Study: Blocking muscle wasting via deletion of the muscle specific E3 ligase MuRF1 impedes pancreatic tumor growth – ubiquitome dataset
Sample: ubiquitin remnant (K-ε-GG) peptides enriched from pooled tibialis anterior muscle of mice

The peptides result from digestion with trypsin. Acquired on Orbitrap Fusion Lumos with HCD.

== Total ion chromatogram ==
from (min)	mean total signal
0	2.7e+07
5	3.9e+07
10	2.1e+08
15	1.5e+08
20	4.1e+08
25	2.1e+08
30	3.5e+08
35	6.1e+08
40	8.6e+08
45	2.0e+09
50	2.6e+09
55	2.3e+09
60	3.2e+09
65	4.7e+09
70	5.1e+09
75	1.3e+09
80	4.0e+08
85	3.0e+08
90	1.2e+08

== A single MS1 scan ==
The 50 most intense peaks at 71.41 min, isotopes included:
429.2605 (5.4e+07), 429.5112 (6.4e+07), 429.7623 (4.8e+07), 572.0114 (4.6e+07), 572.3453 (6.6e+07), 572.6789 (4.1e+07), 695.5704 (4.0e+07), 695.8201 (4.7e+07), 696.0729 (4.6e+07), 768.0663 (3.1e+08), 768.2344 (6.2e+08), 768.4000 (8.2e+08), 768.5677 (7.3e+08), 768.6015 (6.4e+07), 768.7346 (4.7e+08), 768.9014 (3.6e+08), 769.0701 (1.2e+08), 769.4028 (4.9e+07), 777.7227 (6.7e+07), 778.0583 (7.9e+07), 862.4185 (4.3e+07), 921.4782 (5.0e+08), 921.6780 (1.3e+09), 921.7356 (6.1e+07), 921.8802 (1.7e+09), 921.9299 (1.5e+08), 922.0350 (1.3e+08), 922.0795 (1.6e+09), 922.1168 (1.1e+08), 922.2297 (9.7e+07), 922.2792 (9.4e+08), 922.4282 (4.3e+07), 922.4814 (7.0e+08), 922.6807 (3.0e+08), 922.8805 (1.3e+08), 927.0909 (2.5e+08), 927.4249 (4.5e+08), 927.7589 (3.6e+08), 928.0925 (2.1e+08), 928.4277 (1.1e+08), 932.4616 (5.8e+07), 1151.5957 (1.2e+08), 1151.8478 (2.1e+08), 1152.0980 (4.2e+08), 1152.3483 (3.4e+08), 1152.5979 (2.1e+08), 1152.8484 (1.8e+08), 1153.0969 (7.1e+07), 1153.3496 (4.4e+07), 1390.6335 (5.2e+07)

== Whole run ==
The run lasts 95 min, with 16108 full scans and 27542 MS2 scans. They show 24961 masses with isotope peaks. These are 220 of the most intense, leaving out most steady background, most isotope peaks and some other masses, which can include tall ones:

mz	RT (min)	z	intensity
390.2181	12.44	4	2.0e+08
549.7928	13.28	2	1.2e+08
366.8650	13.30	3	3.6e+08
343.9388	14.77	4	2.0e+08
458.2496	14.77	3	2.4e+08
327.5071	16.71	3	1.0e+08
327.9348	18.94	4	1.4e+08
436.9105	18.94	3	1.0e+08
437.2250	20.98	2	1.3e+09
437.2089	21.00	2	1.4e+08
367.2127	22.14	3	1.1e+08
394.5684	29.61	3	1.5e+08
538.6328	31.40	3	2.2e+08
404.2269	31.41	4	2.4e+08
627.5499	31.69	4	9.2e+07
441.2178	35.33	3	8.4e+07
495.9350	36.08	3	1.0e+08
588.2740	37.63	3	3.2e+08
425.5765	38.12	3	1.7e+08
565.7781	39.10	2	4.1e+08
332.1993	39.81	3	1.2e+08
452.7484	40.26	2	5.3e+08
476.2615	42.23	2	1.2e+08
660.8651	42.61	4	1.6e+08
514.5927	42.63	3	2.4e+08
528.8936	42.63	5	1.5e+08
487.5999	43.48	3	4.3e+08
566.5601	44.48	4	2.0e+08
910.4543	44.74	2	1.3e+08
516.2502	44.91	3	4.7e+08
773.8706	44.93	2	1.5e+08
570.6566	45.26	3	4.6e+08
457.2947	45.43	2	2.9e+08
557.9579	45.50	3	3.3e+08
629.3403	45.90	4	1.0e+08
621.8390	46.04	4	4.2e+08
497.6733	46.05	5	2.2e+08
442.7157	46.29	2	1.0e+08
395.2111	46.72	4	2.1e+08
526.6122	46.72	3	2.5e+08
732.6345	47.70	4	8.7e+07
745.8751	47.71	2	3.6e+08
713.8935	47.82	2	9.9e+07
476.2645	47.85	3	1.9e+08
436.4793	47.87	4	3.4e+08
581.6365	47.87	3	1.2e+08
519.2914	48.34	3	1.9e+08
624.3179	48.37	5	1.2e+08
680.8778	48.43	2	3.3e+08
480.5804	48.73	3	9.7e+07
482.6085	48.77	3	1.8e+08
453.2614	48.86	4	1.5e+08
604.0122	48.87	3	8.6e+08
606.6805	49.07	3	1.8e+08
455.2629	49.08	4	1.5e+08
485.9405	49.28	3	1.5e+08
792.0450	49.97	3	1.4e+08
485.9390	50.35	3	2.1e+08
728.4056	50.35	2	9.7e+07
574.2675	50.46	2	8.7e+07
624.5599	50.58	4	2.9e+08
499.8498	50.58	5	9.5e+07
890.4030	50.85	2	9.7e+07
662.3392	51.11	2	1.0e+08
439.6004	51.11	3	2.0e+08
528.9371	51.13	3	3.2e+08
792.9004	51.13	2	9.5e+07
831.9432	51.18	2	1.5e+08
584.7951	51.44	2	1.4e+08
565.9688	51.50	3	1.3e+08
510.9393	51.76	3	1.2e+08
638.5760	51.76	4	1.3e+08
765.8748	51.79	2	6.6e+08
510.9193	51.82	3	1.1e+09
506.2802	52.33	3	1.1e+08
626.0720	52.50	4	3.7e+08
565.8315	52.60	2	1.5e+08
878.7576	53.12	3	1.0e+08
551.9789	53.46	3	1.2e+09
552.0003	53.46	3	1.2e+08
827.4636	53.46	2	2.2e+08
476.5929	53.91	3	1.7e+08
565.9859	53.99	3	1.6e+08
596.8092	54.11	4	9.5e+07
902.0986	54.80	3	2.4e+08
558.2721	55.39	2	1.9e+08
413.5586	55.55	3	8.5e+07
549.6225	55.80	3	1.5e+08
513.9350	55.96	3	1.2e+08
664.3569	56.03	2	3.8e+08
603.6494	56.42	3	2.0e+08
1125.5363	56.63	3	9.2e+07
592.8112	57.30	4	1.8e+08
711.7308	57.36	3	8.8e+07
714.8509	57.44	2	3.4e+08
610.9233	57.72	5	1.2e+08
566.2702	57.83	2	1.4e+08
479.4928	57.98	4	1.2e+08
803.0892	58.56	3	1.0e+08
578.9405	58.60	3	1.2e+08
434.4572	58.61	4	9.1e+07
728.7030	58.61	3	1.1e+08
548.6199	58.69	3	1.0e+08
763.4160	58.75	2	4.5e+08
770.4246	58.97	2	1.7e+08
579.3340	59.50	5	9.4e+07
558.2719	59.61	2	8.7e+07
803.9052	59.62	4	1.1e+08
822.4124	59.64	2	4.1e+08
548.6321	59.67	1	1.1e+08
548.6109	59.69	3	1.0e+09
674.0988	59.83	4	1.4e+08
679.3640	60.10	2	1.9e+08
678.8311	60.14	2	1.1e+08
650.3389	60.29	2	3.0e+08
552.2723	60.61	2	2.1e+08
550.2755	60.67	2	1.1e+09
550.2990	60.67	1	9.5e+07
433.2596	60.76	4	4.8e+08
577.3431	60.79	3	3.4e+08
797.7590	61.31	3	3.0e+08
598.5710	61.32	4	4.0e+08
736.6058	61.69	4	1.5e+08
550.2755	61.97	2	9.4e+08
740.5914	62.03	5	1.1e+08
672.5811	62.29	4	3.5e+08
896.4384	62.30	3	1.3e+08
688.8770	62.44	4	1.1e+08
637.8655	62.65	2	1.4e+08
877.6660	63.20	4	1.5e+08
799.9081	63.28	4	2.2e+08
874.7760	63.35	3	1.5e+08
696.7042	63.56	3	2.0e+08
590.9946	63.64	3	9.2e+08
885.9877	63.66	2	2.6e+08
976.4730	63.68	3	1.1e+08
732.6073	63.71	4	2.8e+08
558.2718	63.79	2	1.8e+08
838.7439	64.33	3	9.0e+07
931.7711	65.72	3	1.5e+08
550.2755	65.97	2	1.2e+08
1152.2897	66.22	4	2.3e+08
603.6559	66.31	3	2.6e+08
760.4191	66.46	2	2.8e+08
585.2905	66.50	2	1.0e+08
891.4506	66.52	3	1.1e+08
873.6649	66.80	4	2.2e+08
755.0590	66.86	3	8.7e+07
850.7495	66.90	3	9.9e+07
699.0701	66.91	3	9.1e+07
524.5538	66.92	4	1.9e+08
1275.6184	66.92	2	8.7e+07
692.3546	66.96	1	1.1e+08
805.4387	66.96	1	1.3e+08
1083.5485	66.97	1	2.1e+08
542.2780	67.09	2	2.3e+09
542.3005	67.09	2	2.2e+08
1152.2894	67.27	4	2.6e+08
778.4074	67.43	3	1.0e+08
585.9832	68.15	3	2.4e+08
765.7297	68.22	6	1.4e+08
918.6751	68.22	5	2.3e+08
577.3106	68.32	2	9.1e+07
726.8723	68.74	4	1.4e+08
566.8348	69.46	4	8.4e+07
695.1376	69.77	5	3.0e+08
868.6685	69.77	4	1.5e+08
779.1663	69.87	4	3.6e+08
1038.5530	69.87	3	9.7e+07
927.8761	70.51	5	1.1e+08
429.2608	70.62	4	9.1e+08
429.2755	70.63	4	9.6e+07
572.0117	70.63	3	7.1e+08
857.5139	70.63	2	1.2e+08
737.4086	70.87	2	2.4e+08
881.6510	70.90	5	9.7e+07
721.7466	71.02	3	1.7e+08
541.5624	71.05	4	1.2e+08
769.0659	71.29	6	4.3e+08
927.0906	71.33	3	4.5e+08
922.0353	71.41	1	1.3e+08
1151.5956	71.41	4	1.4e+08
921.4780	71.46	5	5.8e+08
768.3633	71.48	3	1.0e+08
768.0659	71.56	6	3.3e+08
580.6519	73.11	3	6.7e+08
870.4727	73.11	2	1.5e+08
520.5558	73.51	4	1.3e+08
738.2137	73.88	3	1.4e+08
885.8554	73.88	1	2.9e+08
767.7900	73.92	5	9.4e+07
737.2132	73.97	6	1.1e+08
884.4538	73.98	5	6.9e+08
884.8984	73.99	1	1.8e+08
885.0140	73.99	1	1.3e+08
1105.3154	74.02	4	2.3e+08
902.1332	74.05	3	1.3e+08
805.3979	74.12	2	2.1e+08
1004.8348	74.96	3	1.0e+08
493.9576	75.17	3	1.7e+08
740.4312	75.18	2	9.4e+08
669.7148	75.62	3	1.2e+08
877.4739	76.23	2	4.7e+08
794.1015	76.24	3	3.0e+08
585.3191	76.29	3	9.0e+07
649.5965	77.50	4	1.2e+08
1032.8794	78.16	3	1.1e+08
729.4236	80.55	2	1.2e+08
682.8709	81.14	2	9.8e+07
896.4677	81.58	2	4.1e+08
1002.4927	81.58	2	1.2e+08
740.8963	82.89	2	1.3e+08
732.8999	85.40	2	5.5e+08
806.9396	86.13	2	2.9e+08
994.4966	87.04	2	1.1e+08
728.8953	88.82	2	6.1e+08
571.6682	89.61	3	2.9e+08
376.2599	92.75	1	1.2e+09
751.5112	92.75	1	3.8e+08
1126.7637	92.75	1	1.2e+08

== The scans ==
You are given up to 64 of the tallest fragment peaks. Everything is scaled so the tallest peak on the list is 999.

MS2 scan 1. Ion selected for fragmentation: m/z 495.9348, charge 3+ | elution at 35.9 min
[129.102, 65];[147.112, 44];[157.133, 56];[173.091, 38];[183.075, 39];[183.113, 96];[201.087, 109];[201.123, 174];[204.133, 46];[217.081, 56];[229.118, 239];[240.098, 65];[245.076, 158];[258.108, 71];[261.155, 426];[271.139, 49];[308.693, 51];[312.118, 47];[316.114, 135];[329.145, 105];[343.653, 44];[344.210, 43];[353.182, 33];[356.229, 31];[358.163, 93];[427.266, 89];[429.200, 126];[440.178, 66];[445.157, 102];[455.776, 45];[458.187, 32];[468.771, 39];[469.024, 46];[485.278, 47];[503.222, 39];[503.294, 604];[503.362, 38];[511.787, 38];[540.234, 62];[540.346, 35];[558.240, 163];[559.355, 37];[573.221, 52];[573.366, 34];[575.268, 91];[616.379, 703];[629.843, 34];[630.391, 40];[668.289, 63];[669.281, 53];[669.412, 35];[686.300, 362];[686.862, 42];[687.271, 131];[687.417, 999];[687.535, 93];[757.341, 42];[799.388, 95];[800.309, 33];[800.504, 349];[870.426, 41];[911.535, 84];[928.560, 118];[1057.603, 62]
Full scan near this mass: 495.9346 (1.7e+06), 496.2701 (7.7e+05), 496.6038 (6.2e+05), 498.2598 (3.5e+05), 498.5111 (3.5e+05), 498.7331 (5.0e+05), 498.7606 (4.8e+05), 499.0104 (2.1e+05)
Assigned peaks: {"y1": 147.11, "y2": 204.13, "y3": 261.16, "y4": 503.29, "y5": 616.38, "y5++": 308.69, "y6": 687.42, "y6++": 344.21, "y7": 800.50, "y8": 928.56, "y9": 1057.60, "y12++": 686.86, "b2": 229.12, "b3": 358.16, "b4": 429.20, "b5": 558.24, "b6": 686.30, "b7": 799.39, "b8": 870.43, "y1-H2O": 129.10, "y8-NH3": 911.54, "b5-H2O": 540.23, "b6-H2O": 668.29, "b6-NH3": 669.28, "a2": 201.12, "int(EA-CO)": 173.09, "int(EA-H2O)": 183.08, "int(EA)": 201.09, "int(DE-CO)": 217.08, "int(EQ-H2O)": 240.10, "int(DE)": 245.08, "int(EQ)": 258.11, "int(DEA)": 316.11, "int(AEQ)": 329.15, "int(LK(gg))": 356.23, "int(ALK(gg))": 427.27, "int(DEAE)": 445.16, "int(EAEQ)": 458.19}
Candidate: LDEAEQLALK(gg)GGK
How sure: 50%
Next best: LDEAEQIALK(gg)GGK, 50%
Leucine and isoleucine cannot be told apart here.

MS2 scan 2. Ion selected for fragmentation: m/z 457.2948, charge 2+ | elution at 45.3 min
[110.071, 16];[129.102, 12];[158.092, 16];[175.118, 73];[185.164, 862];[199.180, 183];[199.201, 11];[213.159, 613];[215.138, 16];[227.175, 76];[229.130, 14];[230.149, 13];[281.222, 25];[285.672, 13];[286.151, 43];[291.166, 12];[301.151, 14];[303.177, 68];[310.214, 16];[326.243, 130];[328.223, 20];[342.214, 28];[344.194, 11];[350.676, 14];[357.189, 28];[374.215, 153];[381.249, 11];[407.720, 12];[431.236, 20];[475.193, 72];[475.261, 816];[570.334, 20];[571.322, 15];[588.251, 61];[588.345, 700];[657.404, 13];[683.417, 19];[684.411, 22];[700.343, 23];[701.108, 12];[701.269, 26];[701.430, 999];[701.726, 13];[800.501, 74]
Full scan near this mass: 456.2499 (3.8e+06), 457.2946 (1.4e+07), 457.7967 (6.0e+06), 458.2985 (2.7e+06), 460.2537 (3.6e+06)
Assigned peaks: {"y1": 175.12, "y3": 303.18, "y4": 374.22, "y5": 475.26, "y6": 588.35, "y7": 701.43, "y8": 800.50, "b2": 213.16, "b3": 326.24, "y1-NH3": 158.09, "y2-NH3": 229.13, "y3-NH3": 286.15, "y4-NH3": 357.19, "y6-H2O": 570.33, "y6-NH3": 571.32, "y6-H2O++": 285.67, "y7-H2O": 683.42, "y7-H2O++": 342.21, "a2": 185.16, "int(II-CO)": 199.18, "int(IT)": 215.14, "int(II)": 227.18, "int(TAGA)": 301.15, "int(IIT-H2O)": 310.21, "int(IIT)": 328.22}
Candidate: LVIITAGAR
How sure: 99%

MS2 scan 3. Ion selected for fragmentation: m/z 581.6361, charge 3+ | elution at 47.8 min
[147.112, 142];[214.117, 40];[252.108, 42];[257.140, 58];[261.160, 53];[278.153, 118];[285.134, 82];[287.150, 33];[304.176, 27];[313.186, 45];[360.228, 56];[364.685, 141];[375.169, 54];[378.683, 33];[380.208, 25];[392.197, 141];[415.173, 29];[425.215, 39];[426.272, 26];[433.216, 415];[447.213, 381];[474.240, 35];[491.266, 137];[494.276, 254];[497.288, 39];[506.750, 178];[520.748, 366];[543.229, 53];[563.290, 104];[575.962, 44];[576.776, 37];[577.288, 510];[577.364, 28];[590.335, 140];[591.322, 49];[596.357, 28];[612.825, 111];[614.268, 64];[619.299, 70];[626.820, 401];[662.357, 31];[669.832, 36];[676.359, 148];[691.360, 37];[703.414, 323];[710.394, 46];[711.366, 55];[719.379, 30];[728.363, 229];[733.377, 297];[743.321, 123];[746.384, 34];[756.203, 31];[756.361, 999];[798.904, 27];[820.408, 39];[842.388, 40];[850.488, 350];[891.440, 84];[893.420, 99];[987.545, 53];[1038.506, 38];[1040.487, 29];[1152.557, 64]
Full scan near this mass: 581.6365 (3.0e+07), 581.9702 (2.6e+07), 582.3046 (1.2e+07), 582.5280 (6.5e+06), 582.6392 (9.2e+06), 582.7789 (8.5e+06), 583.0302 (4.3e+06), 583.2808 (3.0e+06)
Assigned peaks: {"y1": 147.11, "y2": 278.15, "y3": 392.20, "y4": 491.27, "y5": 590.34, "y6": 703.41, "y7": 850.49, "y8": 987.55, "y8++": 494.28, "b2": 304.18, "b3": 433.22, "b4": 619.30, "b5": 756.36, "b5++": 378.68, "b6": 893.42, "b6++": 447.21, "b7": 1040.49, "b7++": 520.75, "b8++": 577.29, "b9++": 626.82, "b10++": 676.36, "b11++": 733.38, "b12++": 798.90, "y3-NH3": 375.17, "y4-NH3": 474.24, "y11-H2O++": 711.37, "b2-NH3": 287.15, "a5": 728.36, "precursor-NH3+++": 575.96, "int(VN)": 214.12, "int(HF-CO)": 257.14, "int(FL)": 261.16, "int(HF)": 285.13, "int(VVN)": 313.19, "int(FLV)": 360.23, "int(LVVN)": 426.27, "int(HFLV)": 497.29}
Candidate: FREWHHFLVVNMK
How sure: 99%
Likely also present: NHYQAEVFSVNFAESEEAKK (4+), giving b2 252.11, b3 415.17, b4 543.23, b5 614.27, y6 691.36, y7 820.41, y8 891.44, y9 1038.51, y10 1152.56

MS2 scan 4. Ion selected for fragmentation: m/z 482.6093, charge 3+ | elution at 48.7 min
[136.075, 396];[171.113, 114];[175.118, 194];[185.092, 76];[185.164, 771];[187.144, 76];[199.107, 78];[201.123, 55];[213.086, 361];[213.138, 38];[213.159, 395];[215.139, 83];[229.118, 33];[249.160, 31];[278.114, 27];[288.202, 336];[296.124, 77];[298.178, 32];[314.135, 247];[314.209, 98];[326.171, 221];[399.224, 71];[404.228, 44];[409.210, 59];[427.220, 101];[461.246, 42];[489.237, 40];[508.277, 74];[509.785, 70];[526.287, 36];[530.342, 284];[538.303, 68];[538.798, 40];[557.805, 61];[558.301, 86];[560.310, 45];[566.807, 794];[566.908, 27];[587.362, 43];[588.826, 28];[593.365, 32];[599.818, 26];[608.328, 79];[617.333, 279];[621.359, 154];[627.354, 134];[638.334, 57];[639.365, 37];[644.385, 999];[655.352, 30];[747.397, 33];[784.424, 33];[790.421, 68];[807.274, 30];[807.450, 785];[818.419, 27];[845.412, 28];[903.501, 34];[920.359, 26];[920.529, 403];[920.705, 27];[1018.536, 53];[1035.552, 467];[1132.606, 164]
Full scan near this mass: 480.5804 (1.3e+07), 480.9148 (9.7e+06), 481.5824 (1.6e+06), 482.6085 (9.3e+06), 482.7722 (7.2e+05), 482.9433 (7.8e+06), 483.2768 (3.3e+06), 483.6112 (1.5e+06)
Assigned peaks: {"y1": 175.12, "y2": 288.20, "y3": 530.34, "y4": 644.39, "y5": 807.45, "y5++": 404.23, "y6": 920.53, "y7": 1035.55, "y8": 1132.61, "y8++": 566.81, "y9++": 617.33, "b2": 213.16, "b3": 314.21, "b5": 526.29, "b6": 639.37, "y4-NH3": 627.35, "y5-NH3": 790.42, "y6-NH3": 903.50, "y7-NH3": 1018.54, "y8-H2O++": 557.81, "y8-NH3++": 558.30, "y9-H2O++": 608.33, "b5-H2O": 508.28, "b6-H2O": 621.36, "b7-H2O": 784.42, "a2": 185.16, "int(TP-CO)": 171.11, "int(PD-CO)": 185.09, "int(LT-CO)": 187.14, "int(TP)": 199.11, "int(DL-CO)": 201.12, "int(PD)": 213.09, "int(LT)": 215.14, "int(DL)": 229.12, "int(YN)": 278.11, "int(TPD-H2O)": 296.12, "int(TPD)": 314.14, "int(PDL)": 326.17, "int(LTPD)": 427.22, "int(PDLY)": 489.24, "int(PDLYNK(gg))": 845.41, "immonium Y": 136.08}
Candidate: VLTPDLYNK(gg)LR
How sure: 99%

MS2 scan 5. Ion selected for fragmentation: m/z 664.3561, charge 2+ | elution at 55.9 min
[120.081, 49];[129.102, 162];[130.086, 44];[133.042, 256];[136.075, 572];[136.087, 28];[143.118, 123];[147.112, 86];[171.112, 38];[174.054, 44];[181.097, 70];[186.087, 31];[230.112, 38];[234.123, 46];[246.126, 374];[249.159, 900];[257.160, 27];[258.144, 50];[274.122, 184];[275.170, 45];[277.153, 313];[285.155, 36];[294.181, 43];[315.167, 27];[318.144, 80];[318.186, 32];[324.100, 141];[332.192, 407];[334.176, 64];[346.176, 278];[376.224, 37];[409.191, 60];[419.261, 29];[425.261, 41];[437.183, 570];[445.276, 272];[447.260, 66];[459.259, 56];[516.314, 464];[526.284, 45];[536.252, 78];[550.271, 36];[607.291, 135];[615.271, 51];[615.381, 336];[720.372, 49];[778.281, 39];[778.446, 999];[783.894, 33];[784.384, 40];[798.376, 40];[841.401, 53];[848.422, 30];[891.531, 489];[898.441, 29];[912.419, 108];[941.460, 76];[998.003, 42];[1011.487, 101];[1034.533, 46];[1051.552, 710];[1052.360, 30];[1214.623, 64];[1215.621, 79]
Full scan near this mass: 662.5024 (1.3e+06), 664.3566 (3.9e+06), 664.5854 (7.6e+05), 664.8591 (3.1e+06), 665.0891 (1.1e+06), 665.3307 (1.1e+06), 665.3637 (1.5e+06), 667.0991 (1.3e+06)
Assigned peaks: {"y1": 147.11, "y2": 275.17, "y3": 332.19, "y4": 445.28, "y5": 516.31, "y6": 615.38, "y7": 778.45, "y8": 891.53, "y9": 1051.55, "y9++": 526.28, "y10": 1214.62, "b2": 277.15, "b3": 437.18, "b4": 550.27, "y1-H2O": 129.10, "y1-NH3": 130.09, "y2-H2O": 257.16, "y2-NH3": 258.14, "y3-NH3": 315.17, "y9-NH3": 1034.53, "a2": 249.16, "a3": 409.19, "int(VA-CO)": 143.12, "int(VA)": 171.11, "int(GQ)": 186.09, "int(C(cam)I-CO)": 246.13, "int(C(cam)I)": 274.12, "int(YC(cam))": 324.10, "int(YVA)": 334.18, "int(IYV)": 376.22, "int(IYVA)": 447.26, "int(C(cam)IYV)": 536.25, "immonium C(cam)": 133.04, "immonium Y": 136.08, "y10 iso1": 1215.62}
Candidate: LYC(cam)IYVAIGQK
How sure: 99%

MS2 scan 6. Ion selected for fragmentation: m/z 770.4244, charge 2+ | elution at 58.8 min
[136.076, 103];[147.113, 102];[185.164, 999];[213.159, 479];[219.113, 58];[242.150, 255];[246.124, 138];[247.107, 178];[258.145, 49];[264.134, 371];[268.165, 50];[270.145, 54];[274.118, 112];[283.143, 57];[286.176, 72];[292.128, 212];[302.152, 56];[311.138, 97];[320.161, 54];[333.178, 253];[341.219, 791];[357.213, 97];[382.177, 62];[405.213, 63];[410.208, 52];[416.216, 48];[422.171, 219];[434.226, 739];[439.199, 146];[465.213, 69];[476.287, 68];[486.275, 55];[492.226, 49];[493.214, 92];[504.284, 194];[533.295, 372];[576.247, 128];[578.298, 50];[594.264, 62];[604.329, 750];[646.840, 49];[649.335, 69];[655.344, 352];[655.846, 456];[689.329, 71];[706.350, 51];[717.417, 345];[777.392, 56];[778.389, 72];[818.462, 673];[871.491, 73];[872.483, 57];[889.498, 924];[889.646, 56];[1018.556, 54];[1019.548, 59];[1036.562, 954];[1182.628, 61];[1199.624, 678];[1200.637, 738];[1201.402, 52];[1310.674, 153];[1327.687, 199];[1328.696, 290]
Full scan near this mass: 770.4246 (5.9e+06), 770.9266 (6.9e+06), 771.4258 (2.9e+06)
Assigned peaks: {"y1": 147.11, "y3": 333.18, "y4": 434.23, "y5": 533.30, "y6": 604.33, "y7": 717.42, "y8": 818.46, "y9": 889.50, "y10": 1036.56, "y11": 1199.62, "y12": 1327.69, "b2": 213.16, "b3": 341.22, "b4": 504.28, "y2-H2O": 258.15, "y4-H2O": 416.22, "y9-H2O": 871.49, "y9-NH3": 872.48, "y10-H2O": 1018.56, "y10-NH3": 1019.55, "y12-NH3": 1310.67, "y12-H2O++": 655.34, "y12-NH3++": 655.85, "b4-H2O": 486.28, "a2": 185.16, "a4": 476.29, "int(FA)": 219.11, "int(IQ)": 242.15, "int(QY-CO)": 264.13, "int(ATI-H2O)": 268.17, "int(YF-CO)": 283.14, "int(ATI)": 286.18, "int(QY)": 292.13, "int(FAT-H2O)": 302.15, "int(YF)": 311.14, "int(FAT)": 320.16, "int(ATIA)": 357.21, "int(YFA)": 382.18, "int(IQY)": 405.21, "int(QYF)": 439.20, "immonium Y": 136.08, "y11 iso1": 1200.64, "y12 iso1": 1328.70}
Candidate: VIQYFATIAVTGEK
How sure: 99%

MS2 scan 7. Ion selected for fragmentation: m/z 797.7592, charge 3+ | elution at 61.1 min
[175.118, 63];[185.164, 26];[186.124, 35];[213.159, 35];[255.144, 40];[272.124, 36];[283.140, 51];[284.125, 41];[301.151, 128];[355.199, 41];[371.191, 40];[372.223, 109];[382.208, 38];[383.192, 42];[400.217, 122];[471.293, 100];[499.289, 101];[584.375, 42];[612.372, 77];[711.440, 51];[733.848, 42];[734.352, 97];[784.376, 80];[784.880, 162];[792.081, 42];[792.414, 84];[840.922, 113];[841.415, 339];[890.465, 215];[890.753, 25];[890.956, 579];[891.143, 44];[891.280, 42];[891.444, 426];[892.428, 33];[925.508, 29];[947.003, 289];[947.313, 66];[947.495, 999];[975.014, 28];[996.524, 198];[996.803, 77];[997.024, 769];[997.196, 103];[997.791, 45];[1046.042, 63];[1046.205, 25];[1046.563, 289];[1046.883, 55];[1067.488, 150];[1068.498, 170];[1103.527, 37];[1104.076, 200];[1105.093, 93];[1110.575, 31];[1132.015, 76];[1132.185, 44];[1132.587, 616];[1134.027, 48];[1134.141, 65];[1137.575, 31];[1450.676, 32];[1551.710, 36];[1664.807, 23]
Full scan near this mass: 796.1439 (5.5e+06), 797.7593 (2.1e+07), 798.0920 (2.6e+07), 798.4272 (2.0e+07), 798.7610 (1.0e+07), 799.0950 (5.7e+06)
Assigned peaks: {"y1": 175.12, "y10": 1067.49, "y13++": 733.85, "y14++": 784.38, "y15++": 840.92, "y16++": 890.47, "y17++": 947.00, "y18++": 996.52, "y19++": 1046.04, "b2": 186.12, "b3": 301.15, "b4": 400.22, "b5": 499.29, "b6": 612.37, "b7": 711.44, "b3-H2O": 283.14, "b3-NH3": 284.13, "b4-H2O": 382.21, "b4-NH3": 383.19, "a4": 372.22, "a5": 471.29, "a6": 584.38, "precursor-NH3+++": 792.08, "int(GDV)": 272.12, "int(GDVV)": 371.19, "precursor-NH3+++ iso1": 792.41, "y10 iso1": 1068.50}
Candidate: KGDVVIVLTGWRPGSGFTNTMR
How sure: 90%

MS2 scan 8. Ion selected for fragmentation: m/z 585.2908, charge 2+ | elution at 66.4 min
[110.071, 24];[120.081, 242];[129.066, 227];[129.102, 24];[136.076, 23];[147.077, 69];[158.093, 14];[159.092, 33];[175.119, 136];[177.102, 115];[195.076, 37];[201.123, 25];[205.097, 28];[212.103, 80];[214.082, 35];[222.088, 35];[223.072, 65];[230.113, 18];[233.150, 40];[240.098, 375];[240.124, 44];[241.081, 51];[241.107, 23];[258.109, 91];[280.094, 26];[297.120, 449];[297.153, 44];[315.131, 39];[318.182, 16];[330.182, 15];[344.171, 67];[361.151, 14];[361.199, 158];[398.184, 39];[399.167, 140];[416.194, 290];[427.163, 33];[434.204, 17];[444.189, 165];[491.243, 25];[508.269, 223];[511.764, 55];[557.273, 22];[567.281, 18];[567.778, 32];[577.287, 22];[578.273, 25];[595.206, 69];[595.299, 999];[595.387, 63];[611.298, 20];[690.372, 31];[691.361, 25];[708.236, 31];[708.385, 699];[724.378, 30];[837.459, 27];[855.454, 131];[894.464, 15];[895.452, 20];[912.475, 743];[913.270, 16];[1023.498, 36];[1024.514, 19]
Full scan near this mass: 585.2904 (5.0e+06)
Assigned peaks: {"y1": 175.12, "y2": 361.20, "y3": 508.27, "y4": 595.30, "y5": 708.39, "y6": 855.45, "y7": 912.48, "b2": 258.11, "b3": 315.13, "y1-NH3": 158.09, "y2-NH3": 344.17, "y3-NH3": 491.24, "y4-H2O": 577.29, "y4-NH3": 578.27, "y5-H2O": 690.37, "y5-NH3": 691.36, "y7-H2O": 894.46, "y7-NH3": 895.45, "y8-NH3": 1023.50, "y8-H2O++": 511.76, "b2-H2O": 240.10, "b2-NH3": 241.08, "b3-H2O": 297.12, "b4-H2O": 444.19, "b5-H2O": 557.27, "a2": 230.11, "int(GF-CO)": 177.10, "int(LS)": 201.12, "int(GF)": 205.10, "int(GFL)": 318.18, "immonium F": 120.08, "immonium W": 159.09}
Candidate: EQGFLSFWR
How sure: 99%

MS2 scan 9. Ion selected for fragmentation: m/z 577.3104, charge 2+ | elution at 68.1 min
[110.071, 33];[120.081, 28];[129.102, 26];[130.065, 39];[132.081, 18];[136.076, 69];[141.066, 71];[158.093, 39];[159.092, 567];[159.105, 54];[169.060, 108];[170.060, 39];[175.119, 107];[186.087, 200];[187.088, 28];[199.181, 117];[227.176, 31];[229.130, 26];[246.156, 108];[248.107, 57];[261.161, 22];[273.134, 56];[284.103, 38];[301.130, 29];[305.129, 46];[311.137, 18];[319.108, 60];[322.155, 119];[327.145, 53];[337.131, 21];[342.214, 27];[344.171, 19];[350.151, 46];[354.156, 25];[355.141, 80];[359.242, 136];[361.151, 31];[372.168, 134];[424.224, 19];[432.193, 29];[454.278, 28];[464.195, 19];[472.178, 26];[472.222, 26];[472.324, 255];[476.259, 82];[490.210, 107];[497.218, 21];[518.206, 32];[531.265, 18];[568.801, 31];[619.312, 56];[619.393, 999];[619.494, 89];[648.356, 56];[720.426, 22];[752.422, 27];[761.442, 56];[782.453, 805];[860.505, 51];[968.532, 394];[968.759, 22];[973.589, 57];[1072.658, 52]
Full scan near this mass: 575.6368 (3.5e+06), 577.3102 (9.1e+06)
Assigned peaks: {"y1": 175.12, "y2": 246.16, "y3": 359.24, "y4": 472.32, "y5": 619.39, "y6": 782.45, "y7": 968.53, "b2": 186.09, "b3": 372.17, "y2-NH3": 229.13, "y3-NH3": 342.21, "y7-NH3++": 476.26, "b2-NH3": 169.06, "b3-H2O": 354.16, "b3-NH3": 355.14, "b4-NH3": 518.21, "a2": 158.09, "a3": 344.17, "precursor-NH3++": 568.80, "int(FL)": 261.16, "int(NW-CO)": 273.13, "int(NW)": 301.13, "int(YF)": 311.14, "int(WY-CO)": 322.16, "int(WY)": 350.15, "int(YFL)": 424.22, "int(NWY)": 464.20, "int(WYF)": 497.22, "immonium F": 120.08, "immonium Y": 136.08, "immonium W": 159.09}
Candidate: ANWYFLLAR
How sure: 99%
Likely also present: LLGNM(ox)IVIVLGHHLGK (3+), giving b2 227.18, y4 454.28, y6 648.36, y7 761.44, y8 860.51, y9 973.59, y10 1072.66

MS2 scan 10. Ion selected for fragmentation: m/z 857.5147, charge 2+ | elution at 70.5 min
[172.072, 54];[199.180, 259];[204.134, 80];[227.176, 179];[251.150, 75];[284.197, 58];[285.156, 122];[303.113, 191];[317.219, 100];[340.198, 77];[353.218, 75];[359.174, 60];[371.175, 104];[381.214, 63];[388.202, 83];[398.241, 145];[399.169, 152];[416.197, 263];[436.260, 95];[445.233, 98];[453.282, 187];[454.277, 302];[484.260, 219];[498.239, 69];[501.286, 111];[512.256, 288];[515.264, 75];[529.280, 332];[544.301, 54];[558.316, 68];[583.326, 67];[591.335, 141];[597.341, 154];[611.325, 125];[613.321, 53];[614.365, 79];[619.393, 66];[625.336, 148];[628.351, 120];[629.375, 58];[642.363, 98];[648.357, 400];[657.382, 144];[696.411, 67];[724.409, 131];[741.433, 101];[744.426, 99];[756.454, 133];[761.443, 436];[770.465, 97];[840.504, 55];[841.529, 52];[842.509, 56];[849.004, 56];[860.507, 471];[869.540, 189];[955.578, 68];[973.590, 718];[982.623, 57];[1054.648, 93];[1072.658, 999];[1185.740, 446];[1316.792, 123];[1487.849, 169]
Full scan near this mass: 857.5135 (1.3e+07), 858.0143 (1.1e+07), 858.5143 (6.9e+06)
Assigned peaks: {"y2": 204.13, "y3": 317.22, "y4": 454.28, "y5": 591.34, "y6": 648.36, "y7": 761.44, "y8": 860.51, "y9": 973.59, "y10": 1072.66, "y11": 1185.74, "y12": 1316.79, "y14": 1487.85, "y14++": 744.43, "b2": 227.18, "b3": 284.20, "b4": 398.24, "b5": 529.28, "b6": 642.36, "b7": 741.43, "b4-NH3": 381.21, "b5-NH3": 512.26, "b6-NH3": 625.34, "b7-NH3": 724.41, "a2": 199.18, "a5": 501.29, "a6": 614.37, "precursor-NH3++": 849.00, "int(GN)": 172.07, "int(HL)": 251.15, "int(LGN)": 285.16, "int(GNM)": 303.11, "int(NMI)": 359.17, "int(LGNM)": 416.20, "int(LGHH)": 445.23}
Candidate: LLGNMIVIVLGHHLGK
How sure: 99%

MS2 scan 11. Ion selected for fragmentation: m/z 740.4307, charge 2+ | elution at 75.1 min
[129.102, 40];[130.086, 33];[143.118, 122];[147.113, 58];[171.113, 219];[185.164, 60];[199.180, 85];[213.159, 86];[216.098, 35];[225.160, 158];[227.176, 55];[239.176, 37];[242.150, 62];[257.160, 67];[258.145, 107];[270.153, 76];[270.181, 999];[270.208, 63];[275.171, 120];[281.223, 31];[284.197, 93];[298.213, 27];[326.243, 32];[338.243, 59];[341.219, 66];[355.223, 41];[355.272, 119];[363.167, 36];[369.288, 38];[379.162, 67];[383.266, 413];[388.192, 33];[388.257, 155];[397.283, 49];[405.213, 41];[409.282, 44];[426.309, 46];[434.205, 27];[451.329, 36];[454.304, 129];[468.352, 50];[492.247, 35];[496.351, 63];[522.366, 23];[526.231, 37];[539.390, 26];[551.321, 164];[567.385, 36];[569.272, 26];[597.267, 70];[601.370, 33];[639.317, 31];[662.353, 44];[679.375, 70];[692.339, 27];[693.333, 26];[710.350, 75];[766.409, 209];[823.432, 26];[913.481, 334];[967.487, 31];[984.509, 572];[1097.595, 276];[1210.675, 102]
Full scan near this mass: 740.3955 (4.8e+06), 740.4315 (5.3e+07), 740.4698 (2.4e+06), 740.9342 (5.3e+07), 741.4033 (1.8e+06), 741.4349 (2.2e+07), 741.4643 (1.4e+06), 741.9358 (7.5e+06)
Assigned peaks: {"y1": 147.11, "y2": 275.17, "y3": 388.26, "y4": 551.32, "y5": 679.38, "y6": 766.41, "y7": 913.48, "y8": 984.51, "y9": 1097.60, "y10": 1210.68, "b2": 171.11, "b3": 270.18, "b4": 383.27, "b5": 496.35, "b6": 567.39, "y1-H2O": 129.10, "y1-NH3": 130.09, "y2-H2O": 257.16, "y2-NH3": 258.15, "y5-NH3": 662.35, "y8-NH3": 967.49, "a2": 143.12, "a4": 355.27, "a5": 468.35, "a6": 539.39, "int(LV-CO)": 185.16, "int(LI-CO)": 199.18, "int(LV)": 213.16, "int(SQ)": 216.10, "int(LI)": 227.18, "int(LQ)": 242.15, "int(LIA)": 298.21, "int(LVL)": 326.24, "int(FSQ)": 363.17, "int(SQY)": 379.16, "int(VLIA)": 397.28, "int(QYL)": 405.21, "int(AFSQ)": 434.21, "int(SQYL)": 492.25, "int(FSQY)": 526.23}
Candidate: GLVLIAFSQYLQK
How sure: 99%

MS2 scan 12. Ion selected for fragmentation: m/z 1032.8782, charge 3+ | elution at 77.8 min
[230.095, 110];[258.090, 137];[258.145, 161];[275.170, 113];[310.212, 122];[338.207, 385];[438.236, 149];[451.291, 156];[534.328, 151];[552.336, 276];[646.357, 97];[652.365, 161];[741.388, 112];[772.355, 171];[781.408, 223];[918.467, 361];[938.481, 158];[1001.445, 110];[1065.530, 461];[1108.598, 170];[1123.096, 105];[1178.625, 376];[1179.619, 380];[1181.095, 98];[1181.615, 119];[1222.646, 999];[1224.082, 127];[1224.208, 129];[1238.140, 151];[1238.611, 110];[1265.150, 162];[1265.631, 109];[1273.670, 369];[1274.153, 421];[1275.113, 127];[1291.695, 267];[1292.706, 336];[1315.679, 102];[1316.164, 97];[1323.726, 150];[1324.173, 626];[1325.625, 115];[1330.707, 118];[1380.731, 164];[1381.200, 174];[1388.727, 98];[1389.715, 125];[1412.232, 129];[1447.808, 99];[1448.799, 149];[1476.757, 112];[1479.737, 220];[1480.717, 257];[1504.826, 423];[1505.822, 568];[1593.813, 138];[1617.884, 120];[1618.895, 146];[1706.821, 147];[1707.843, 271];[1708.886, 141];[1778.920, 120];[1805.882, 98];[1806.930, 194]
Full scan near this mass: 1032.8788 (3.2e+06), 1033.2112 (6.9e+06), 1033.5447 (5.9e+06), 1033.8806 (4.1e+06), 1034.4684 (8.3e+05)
Assigned peaks: {"y2": 275.17, "y3": 438.24, "y5": 652.37, "y6": 781.41, "y7": 918.47, "y8": 1065.53, "y9": 1178.63, "y10": 1291.70, "y10++": 646.36, "y12": 1447.81, "y13": 1504.83, "y14": 1617.88, "b3": 338.21, "b4": 451.29, "b5": 552.34, "b10": 1108.60, "b11": 1222.65, "b13": 1479.74, "b16": 1706.82, "b23++": 1273.67, "y2-NH3": 258.15, "b5-H2O": 534.33, "b23-NH3++": 1265.15, "a3": 310.21, "int(PC(cam)-CO)": 230.10, "int(PC(cam))": 258.09, "y9 iso1": 1179.62, "y10 iso1": 1292.71, "y12 iso1": 1448.80, "y13 iso1": 1505.82, "y14 iso1": 1618.90}
Candidate: (pyro)-QLLLTADDRVNPC(cam)IGGVILFHETLYQK
How sure: 99%

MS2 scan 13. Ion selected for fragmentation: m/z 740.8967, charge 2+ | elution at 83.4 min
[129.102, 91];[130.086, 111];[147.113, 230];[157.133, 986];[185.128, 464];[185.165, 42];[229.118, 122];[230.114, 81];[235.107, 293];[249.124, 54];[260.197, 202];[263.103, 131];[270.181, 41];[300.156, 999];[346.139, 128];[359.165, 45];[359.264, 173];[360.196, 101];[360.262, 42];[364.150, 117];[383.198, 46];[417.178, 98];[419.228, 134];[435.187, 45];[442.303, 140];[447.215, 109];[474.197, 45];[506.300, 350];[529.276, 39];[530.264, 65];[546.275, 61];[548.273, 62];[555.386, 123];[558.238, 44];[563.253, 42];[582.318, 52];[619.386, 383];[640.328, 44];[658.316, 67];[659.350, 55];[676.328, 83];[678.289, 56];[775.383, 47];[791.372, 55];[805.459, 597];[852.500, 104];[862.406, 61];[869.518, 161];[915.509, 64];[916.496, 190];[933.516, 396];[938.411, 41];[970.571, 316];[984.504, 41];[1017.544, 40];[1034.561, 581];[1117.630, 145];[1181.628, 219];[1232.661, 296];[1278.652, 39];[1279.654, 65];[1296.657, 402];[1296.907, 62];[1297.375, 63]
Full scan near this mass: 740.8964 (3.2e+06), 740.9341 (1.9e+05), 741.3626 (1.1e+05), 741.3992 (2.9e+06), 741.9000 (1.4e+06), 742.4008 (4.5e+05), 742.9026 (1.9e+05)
Assigned peaks: {"y1": 147.11, "y2": 260.20, "y3": 359.26, "y4": 506.30, "y5": 619.39, "y6": 805.46, "y7": 933.52, "y8": 1034.56, "y9": 1181.63, "y10": 1296.66, "b2": 185.13, "b3": 300.16, "b5": 548.27, "b6": 676.33, "b7": 862.41, "y1-H2O": 129.10, "y1-NH3": 130.09, "y4-CH4SO": 442.30, "y5-CH4SO": 555.39, "y7-CH4SO": 869.52, "y7-NH3": 916.50, "y8-CH4SO": 970.57, "y8-NH3": 1017.54, "y9-H2O++": 582.32, "y10-CH4SO": 1232.66, "y10-H2O": 1278.65, "y10-NH3": 1279.65, "y10-NH3++": 640.33, "b5-H2O": 530.26, "b6-H2O": 658.32, "a2": 157.13, "int(LD)": 229.12, "int(TQ)": 230.11, "int(DF-CO)": 235.11, "int(FT)": 249.12, "int(DF)": 263.10, "int(DFT-H2O)": 346.14, "int(LM(ox)V)": 360.20, "int(DFT)": 364.15, "int(TQWL)": 529.28, "int(WLM(ox)V)": 546.28}
Candidate: ALDFTQWLM(ox)VLK
How sure: 99%

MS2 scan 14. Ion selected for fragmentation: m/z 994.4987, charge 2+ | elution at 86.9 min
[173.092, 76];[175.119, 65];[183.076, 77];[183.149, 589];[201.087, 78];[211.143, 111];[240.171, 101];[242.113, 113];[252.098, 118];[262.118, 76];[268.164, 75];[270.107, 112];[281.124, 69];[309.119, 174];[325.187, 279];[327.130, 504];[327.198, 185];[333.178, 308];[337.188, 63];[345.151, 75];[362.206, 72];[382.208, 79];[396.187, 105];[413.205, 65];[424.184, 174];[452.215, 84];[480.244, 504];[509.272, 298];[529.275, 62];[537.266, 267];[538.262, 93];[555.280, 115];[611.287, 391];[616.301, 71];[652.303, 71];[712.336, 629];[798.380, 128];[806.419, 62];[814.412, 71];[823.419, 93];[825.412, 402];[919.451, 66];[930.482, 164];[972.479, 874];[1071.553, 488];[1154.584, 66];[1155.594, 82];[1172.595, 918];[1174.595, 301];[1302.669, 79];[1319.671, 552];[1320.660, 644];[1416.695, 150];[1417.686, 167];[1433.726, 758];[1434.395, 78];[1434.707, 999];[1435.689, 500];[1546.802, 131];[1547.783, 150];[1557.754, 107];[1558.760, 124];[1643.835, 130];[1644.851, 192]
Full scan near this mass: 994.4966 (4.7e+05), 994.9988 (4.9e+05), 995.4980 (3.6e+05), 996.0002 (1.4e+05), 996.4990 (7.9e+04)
Assigned peaks: {"y3": 333.18, "y4": 480.24, "y5": 611.29, "y6": 712.34, "y7": 825.41, "y8": 972.48, "y9": 1071.55, "y10": 1172.60, "y11": 1319.67, "y12": 1433.73, "y13": 1546.80, "y14": 1643.84, "b2": 201.09, "b6": 555.28, "y10-H2O": 1154.58, "y10-NH3": 1155.59, "y11-NH3": 1302.67, "y12-NH3": 1416.70, "b2-H2O": 183.08, "b3-H2O": 270.11, "b4-H2O": 327.13, "b5-H2O": 424.18, "b6-H2O": 537.27, "b7-NH3": 652.30, "b8-H2O": 798.38, "a2": 173.09, "int(PI-CO)": 183.15, "int(PI)": 211.14, "int(SGP)": 242.11, "int(NF)": 262.12, "int(GPI)": 268.16, "int(PIN)": 325.19, "int(FLT)": 362.21, "int(GPIN)": 382.21, "y14 iso1": 1644.85}
Candidate: EASGPINFTVFLTMFGEK
How sure: 99%

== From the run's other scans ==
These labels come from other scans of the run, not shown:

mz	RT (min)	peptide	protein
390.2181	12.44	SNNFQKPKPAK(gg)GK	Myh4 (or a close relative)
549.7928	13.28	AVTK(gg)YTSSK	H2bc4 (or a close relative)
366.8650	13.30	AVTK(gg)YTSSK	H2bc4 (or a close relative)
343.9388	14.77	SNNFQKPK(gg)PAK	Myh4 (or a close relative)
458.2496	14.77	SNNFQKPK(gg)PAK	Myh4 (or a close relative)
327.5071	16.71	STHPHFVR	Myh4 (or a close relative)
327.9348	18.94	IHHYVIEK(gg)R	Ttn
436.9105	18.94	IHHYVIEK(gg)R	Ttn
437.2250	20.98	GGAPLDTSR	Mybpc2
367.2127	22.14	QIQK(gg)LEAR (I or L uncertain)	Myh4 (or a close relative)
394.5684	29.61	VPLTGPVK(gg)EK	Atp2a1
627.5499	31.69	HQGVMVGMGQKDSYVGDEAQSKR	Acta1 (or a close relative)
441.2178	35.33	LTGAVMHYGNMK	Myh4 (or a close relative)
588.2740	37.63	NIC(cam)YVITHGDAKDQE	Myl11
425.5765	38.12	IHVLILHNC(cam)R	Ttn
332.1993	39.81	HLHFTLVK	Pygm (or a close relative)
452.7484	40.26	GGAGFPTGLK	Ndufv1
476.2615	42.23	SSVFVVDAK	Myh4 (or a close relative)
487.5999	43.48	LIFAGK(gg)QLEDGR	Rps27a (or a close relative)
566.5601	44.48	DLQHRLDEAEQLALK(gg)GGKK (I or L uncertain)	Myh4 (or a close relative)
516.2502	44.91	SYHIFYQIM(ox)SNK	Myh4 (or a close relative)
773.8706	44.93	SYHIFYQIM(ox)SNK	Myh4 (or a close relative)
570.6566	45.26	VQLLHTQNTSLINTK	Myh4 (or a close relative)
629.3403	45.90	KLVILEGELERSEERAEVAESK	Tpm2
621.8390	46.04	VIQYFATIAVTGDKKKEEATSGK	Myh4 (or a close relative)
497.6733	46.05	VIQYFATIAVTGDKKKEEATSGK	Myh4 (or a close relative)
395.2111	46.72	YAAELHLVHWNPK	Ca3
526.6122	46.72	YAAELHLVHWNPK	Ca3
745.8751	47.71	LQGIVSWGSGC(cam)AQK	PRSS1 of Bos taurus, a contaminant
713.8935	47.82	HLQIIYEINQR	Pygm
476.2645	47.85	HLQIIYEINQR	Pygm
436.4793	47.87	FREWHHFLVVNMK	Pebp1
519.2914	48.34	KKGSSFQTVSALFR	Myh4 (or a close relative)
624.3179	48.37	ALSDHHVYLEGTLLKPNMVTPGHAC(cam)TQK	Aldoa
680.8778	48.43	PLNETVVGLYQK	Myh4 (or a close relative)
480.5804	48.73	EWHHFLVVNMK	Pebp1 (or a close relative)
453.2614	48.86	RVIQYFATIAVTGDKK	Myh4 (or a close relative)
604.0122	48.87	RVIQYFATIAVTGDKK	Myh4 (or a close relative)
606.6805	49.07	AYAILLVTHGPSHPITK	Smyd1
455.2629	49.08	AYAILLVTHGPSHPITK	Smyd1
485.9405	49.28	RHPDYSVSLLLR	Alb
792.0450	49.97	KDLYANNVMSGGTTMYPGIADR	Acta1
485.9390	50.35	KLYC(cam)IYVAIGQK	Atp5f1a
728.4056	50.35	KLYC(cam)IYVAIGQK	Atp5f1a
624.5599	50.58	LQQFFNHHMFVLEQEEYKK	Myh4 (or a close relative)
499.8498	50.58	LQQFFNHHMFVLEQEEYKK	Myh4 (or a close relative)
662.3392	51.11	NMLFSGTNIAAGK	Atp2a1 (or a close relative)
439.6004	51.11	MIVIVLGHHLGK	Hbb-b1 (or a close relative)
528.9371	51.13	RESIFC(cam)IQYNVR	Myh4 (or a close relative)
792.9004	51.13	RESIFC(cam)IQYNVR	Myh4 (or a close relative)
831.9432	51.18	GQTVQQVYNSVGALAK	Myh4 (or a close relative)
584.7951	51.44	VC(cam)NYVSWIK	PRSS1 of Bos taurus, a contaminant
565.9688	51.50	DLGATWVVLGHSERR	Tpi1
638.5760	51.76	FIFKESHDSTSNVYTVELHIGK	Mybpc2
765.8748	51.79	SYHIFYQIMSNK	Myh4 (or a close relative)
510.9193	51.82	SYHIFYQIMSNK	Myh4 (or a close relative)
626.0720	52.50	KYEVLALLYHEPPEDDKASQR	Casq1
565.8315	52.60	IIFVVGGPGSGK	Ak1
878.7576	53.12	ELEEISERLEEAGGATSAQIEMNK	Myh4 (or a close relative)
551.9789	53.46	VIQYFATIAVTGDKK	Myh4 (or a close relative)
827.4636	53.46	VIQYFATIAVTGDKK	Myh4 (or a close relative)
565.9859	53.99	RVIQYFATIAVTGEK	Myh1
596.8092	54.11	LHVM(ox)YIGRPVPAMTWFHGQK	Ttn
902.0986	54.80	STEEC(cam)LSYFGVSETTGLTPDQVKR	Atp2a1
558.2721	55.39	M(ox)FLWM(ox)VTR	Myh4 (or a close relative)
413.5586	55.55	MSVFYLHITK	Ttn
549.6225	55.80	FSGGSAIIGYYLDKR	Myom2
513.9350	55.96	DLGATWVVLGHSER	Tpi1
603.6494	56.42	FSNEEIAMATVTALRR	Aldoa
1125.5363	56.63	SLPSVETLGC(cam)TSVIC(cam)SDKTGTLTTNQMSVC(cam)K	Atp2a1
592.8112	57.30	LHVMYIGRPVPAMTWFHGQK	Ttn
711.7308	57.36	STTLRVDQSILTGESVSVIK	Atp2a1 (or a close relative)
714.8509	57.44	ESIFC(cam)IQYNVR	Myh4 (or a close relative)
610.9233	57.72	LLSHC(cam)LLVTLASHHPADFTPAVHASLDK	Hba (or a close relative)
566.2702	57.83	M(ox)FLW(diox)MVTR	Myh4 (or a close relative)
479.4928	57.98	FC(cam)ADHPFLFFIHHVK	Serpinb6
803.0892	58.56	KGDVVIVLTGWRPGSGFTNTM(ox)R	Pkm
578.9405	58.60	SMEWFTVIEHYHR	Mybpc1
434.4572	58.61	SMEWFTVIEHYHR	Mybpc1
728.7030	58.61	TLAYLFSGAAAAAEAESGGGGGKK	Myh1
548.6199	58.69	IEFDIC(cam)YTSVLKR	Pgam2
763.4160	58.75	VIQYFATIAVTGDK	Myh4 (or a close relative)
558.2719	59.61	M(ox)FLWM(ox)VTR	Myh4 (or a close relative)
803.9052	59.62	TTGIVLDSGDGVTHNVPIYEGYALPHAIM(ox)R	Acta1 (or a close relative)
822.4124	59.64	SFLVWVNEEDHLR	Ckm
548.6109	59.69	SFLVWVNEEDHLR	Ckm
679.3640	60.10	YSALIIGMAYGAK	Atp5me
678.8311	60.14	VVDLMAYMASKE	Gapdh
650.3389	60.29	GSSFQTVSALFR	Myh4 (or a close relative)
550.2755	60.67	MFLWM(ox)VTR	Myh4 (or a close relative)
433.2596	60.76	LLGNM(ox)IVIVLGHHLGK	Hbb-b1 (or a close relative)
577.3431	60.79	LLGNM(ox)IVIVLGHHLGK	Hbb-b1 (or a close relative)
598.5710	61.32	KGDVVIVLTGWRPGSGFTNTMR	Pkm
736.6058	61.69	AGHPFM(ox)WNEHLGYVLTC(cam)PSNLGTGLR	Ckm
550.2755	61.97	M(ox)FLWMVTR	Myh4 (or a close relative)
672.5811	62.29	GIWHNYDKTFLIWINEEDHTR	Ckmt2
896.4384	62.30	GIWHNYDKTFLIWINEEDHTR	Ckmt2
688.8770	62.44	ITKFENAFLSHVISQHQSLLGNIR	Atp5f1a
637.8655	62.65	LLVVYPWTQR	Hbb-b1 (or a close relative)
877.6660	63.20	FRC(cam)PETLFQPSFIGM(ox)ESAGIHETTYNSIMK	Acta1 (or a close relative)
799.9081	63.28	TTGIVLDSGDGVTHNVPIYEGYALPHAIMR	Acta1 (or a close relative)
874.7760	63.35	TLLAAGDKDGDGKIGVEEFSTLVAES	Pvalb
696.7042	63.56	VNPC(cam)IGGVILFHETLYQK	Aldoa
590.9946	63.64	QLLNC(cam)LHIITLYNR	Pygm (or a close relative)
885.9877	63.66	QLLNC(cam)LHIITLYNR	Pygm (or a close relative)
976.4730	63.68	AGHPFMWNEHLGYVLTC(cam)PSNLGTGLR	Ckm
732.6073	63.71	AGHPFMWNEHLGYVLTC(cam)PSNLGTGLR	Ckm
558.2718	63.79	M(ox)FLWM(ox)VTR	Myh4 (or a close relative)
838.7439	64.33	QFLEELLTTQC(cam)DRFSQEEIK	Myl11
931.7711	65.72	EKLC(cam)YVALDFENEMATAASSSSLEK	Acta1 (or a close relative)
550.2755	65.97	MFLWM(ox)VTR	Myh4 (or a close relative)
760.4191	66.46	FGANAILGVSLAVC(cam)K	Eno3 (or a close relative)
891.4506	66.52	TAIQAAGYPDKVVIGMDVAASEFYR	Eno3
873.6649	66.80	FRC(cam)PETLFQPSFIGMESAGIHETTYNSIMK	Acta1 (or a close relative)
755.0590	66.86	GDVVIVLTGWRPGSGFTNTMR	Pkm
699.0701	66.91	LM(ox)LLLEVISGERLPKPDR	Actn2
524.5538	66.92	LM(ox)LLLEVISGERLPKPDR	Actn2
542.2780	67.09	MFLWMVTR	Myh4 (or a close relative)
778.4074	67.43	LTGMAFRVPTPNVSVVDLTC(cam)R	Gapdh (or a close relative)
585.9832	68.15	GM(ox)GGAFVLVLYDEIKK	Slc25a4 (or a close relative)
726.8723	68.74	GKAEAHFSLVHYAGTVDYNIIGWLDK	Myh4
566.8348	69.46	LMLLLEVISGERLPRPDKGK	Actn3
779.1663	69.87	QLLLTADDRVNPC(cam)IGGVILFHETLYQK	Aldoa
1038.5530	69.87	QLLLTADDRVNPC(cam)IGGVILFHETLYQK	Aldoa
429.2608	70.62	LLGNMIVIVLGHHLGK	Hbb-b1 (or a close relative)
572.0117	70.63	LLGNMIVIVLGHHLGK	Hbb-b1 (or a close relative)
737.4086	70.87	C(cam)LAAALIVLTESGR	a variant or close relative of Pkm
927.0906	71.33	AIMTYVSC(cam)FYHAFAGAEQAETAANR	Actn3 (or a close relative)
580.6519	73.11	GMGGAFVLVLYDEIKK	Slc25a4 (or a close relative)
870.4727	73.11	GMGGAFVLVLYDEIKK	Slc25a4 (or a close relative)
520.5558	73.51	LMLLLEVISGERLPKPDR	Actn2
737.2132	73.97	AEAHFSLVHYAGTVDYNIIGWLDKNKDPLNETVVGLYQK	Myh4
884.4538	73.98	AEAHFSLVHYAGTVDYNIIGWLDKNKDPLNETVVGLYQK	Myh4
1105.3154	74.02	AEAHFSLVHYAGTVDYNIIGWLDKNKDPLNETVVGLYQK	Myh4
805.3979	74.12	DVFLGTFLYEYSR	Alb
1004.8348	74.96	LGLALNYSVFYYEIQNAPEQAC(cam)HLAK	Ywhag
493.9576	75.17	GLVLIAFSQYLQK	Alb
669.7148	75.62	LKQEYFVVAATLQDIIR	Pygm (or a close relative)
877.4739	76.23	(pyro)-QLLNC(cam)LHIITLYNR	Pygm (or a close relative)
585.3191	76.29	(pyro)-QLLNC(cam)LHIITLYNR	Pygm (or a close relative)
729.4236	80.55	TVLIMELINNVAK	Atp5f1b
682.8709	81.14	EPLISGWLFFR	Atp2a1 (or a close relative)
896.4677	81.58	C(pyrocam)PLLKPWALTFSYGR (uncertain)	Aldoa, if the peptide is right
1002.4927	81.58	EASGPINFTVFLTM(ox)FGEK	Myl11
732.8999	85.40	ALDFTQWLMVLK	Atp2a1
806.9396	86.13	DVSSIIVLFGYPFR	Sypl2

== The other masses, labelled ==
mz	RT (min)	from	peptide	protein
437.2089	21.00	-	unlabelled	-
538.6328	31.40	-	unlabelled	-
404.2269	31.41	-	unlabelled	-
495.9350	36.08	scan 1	LDEAEQLALK(gg)GGK (I or L uncertain)	Myh4 (or a close relative)
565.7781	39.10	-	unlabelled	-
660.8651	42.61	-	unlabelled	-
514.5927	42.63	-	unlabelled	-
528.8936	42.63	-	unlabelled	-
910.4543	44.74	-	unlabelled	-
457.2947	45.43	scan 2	LVIITAGAR	Ldha (or a close relative)
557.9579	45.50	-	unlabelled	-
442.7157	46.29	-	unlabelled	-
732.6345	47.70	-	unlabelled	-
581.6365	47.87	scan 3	FREWHHFLVVNMK	Pebp1
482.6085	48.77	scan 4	VLTPDLYNK(gg)LR	Ckm
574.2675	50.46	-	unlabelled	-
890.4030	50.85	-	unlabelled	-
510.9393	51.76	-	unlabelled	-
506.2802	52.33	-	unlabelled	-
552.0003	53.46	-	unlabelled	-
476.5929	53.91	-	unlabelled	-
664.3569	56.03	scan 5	LYC(cam)IYVAIGQK	Atp5f1a
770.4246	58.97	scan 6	VIQYFATIAVTGEK	Myh1
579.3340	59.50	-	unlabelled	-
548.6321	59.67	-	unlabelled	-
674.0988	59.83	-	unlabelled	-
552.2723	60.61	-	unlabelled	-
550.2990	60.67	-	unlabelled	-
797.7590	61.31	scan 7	KGDVVIVLTGWRPGSGFTNTMR	Pkm
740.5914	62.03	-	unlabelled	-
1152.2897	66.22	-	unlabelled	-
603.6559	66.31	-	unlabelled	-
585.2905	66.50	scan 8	EQGFLSFWR	Slc25a4
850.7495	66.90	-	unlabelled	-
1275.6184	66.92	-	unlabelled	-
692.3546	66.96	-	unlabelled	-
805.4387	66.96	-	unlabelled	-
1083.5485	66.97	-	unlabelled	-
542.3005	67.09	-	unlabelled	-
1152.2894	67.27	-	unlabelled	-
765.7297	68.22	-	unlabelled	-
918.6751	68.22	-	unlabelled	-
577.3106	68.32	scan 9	ANWYFLLAR	Acadm
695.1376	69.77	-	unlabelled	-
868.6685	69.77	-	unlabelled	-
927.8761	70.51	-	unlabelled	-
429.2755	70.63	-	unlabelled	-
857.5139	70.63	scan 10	LLGNMIVIVLGHHLGK	Hbb-b1 (or a close relative)
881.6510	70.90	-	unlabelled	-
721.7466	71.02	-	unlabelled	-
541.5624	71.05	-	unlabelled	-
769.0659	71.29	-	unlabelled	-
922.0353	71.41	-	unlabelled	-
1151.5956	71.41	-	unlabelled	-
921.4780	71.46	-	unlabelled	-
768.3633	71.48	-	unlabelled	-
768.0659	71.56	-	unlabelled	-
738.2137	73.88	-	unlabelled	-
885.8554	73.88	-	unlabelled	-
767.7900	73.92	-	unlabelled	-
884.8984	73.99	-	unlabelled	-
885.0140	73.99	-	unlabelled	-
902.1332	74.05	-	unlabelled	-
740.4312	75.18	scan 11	GLVLIAFSQYLQK	Alb
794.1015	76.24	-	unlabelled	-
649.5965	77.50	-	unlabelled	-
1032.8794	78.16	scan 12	(pyro)-QLLLTADDRVNPC(cam)IGGVILFHETLYQK	Aldoa
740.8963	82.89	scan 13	ALDFTQWLM(ox)VLK	Atp2a1
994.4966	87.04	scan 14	EASGPINFTVFLTMFGEK	Myl11
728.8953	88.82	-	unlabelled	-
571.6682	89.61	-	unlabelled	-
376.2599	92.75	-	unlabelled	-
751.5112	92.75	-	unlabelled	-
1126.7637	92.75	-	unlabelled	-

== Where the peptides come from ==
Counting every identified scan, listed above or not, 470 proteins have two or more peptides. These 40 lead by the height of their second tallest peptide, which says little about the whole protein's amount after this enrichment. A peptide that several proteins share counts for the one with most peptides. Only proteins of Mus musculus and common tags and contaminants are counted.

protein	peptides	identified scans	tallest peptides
Myosin-4 (Myh4, Q5SX39)	410	1322	2.3e+09 1.2e+09 1.1e+09
Fructose-bisphosphate aldolase A (Aldoa, P05064)	67	183	4.1e+08 3.6e+08 2.0e+08
Glycogen phosphorylase, muscle form (Pygm, Q9WUB3)	72	163	9.2e+08 3.5e+08 1.9e+08
Creatine kinase M-type (Ckm, P07310)	64	196	1.0e+09 2.8e+08 1.8e+08
Sarcoplasmic/endoplasmic reticulum calcium ATPase 1 (Atp2a1, Q8R429)	88	280	5.5e+08 2.4e+08 1.5e+08
Pyruvate kinase PKM (Pkm, P52480)	44	118	4.0e+08 2.4e+08 8.7e+07
Actin, alpha skeletal muscle (Acta1, P68134)	58	295	4.5e+08 2.2e+08 2.2e+08
Albumin (Alb, P07724)	35	65	9.4e+08 2.1e+08 1.5e+08
ATP synthase F(1) complex subunit alpha, mitochondrial (Atp5f1a, Q03265)	31	50	3.8e+08 2.1e+08 1.1e+08
Hemoglobin subunit beta-1 (Hbb-b1, P02088)	28	143	9.1e+08 2.0e+08 1.4e+08
Titin (Ttn, A2ASS6)	981	1439	1.8e+08 1.7e+08 1.4e+08
Myosin-1 (Myh1, Q5SX40)	94	202	1.7e+08 1.6e+08 1.1e+08
Serine protease 1 (PRSS1, P00760, Bos taurus), a common contaminant	25	62	3.6e+08 1.6e+08 1.4e+08
Myosin-binding protein C, fast-type (Mybpc2, Q5XKE0)	79	145	1.3e+09 1.3e+08 7.7e+07
Myosin regulatory light chain 11 (Myl11, P97457)	35	105	3.2e+08 1.2e+08 9.0e+07
Triosephosphate isomerase (Tpi1, P17751)	27	54	1.3e+08 1.2e+08 3.4e+07
Beta-enolase (Eno3, P21550)	47	121	2.8e+08 1.1e+08 5.2e+07
Glyceraldehyde-3-phosphate dehydrogenase (Gapdh, P16858)	50	126	1.1e+08 1.0e+08 9.4e+07
ADP/ATP translocase 1 (Slc25a4, P48962)	26	50	6.7e+08 1.0e+08 7.8e+07
Phosphatidylethanolamine-binding protein 1 (Pebp1, P70296)	3	41	3.4e+08 9.7e+07 5.0e+06
Alpha-actinin-3 (Actn3, O88990)	66	134	4.5e+08 8.4e+07 7.9e+07
Elongation factor 1-alpha 2 (Eef1a2, P62631)	21	42	4.1e+08 7.7e+07 5.4e+07
Cytochrome c oxidase subunit 5B, mitochondrial (Cox5b, P19536)	5	7	8.2e+07 7.3e+07 2.0e+05
L-lactate dehydrogenase A chain (Ldha, P06151)	31	56	2.9e+08 7.0e+07 7.3e+06
Tropomyosin beta chain (Tpm2, P58774)	29	51	1.0e+08 7.0e+07 4.7e+07
Ubiquitin-ribosomal protein eS31 fusion protein (Rps27a, P62983)	17	32	4.3e+08 6.7e+07 2.3e+07
Parvalbumin alpha (Pvalb, P32848)	22	47	1.5e+08 6.0e+07 4.8e+07
Myomesin 2 (Myom2, Q14BI5)	80	144	1.5e+08 5.9e+07 3.2e+07
Hemoglobin subunit alpha (Hba, P01942)	24	45	1.2e+08 5.6e+07 2.4e+07
Tropomyosin alpha-1 chain (Tpm1, P58771)	45	81	6.4e+07 5.0e+07 2.8e+07
Carnitine O-palmitoyltransferase 1, muscle isoform (Cpt1b, Q924X2)	13	21	6.5e+07 4.9e+07 9.3e+06
Creatine kinase S-type, mitochondrial (Ckmt2, Q6P8J7)	12	29	3.5e+08 4.4e+07 1.0e+07
Carbonic anhydrase 3 (Ca3, P16015)	32	95	2.5e+08 4.2e+07 3.3e+07
Succinate--CoA ligase [ADP-forming] subunit beta, mitochondrial (Sucla2, Q9Z2I9)	6	20	4.9e+07 4.0e+07 1.1e+07
Phosphoglycerate mutase 2 (Pgam2, O70250)	39	73	1.0e+08 3.6e+07 1.6e+07
Adenylate kinase isoenzyme 1 (Ak1, Q9R0Y5)	13	23	1.5e+08 3.5e+07 3.4e+07
Myosin light chain 1/3, skeletal muscle isoform (Myl1, P05977)	40	106	6.6e+07 3.4e+07 2.9e+07
Troponin T, fast skeletal muscle (Tnnt3, Q9QZ47)	36	71	7.1e+07 3.2e+07 8.3e+06
Alpha-actinin-2 (Actn2, Q9JI91)	23	39	1.9e+08 3.2e+07 7.8e+06
Troponin I, fast skeletal muscle (Tnni2, P13412)	18	35	7.9e+07 3.2e+07 1.8e+07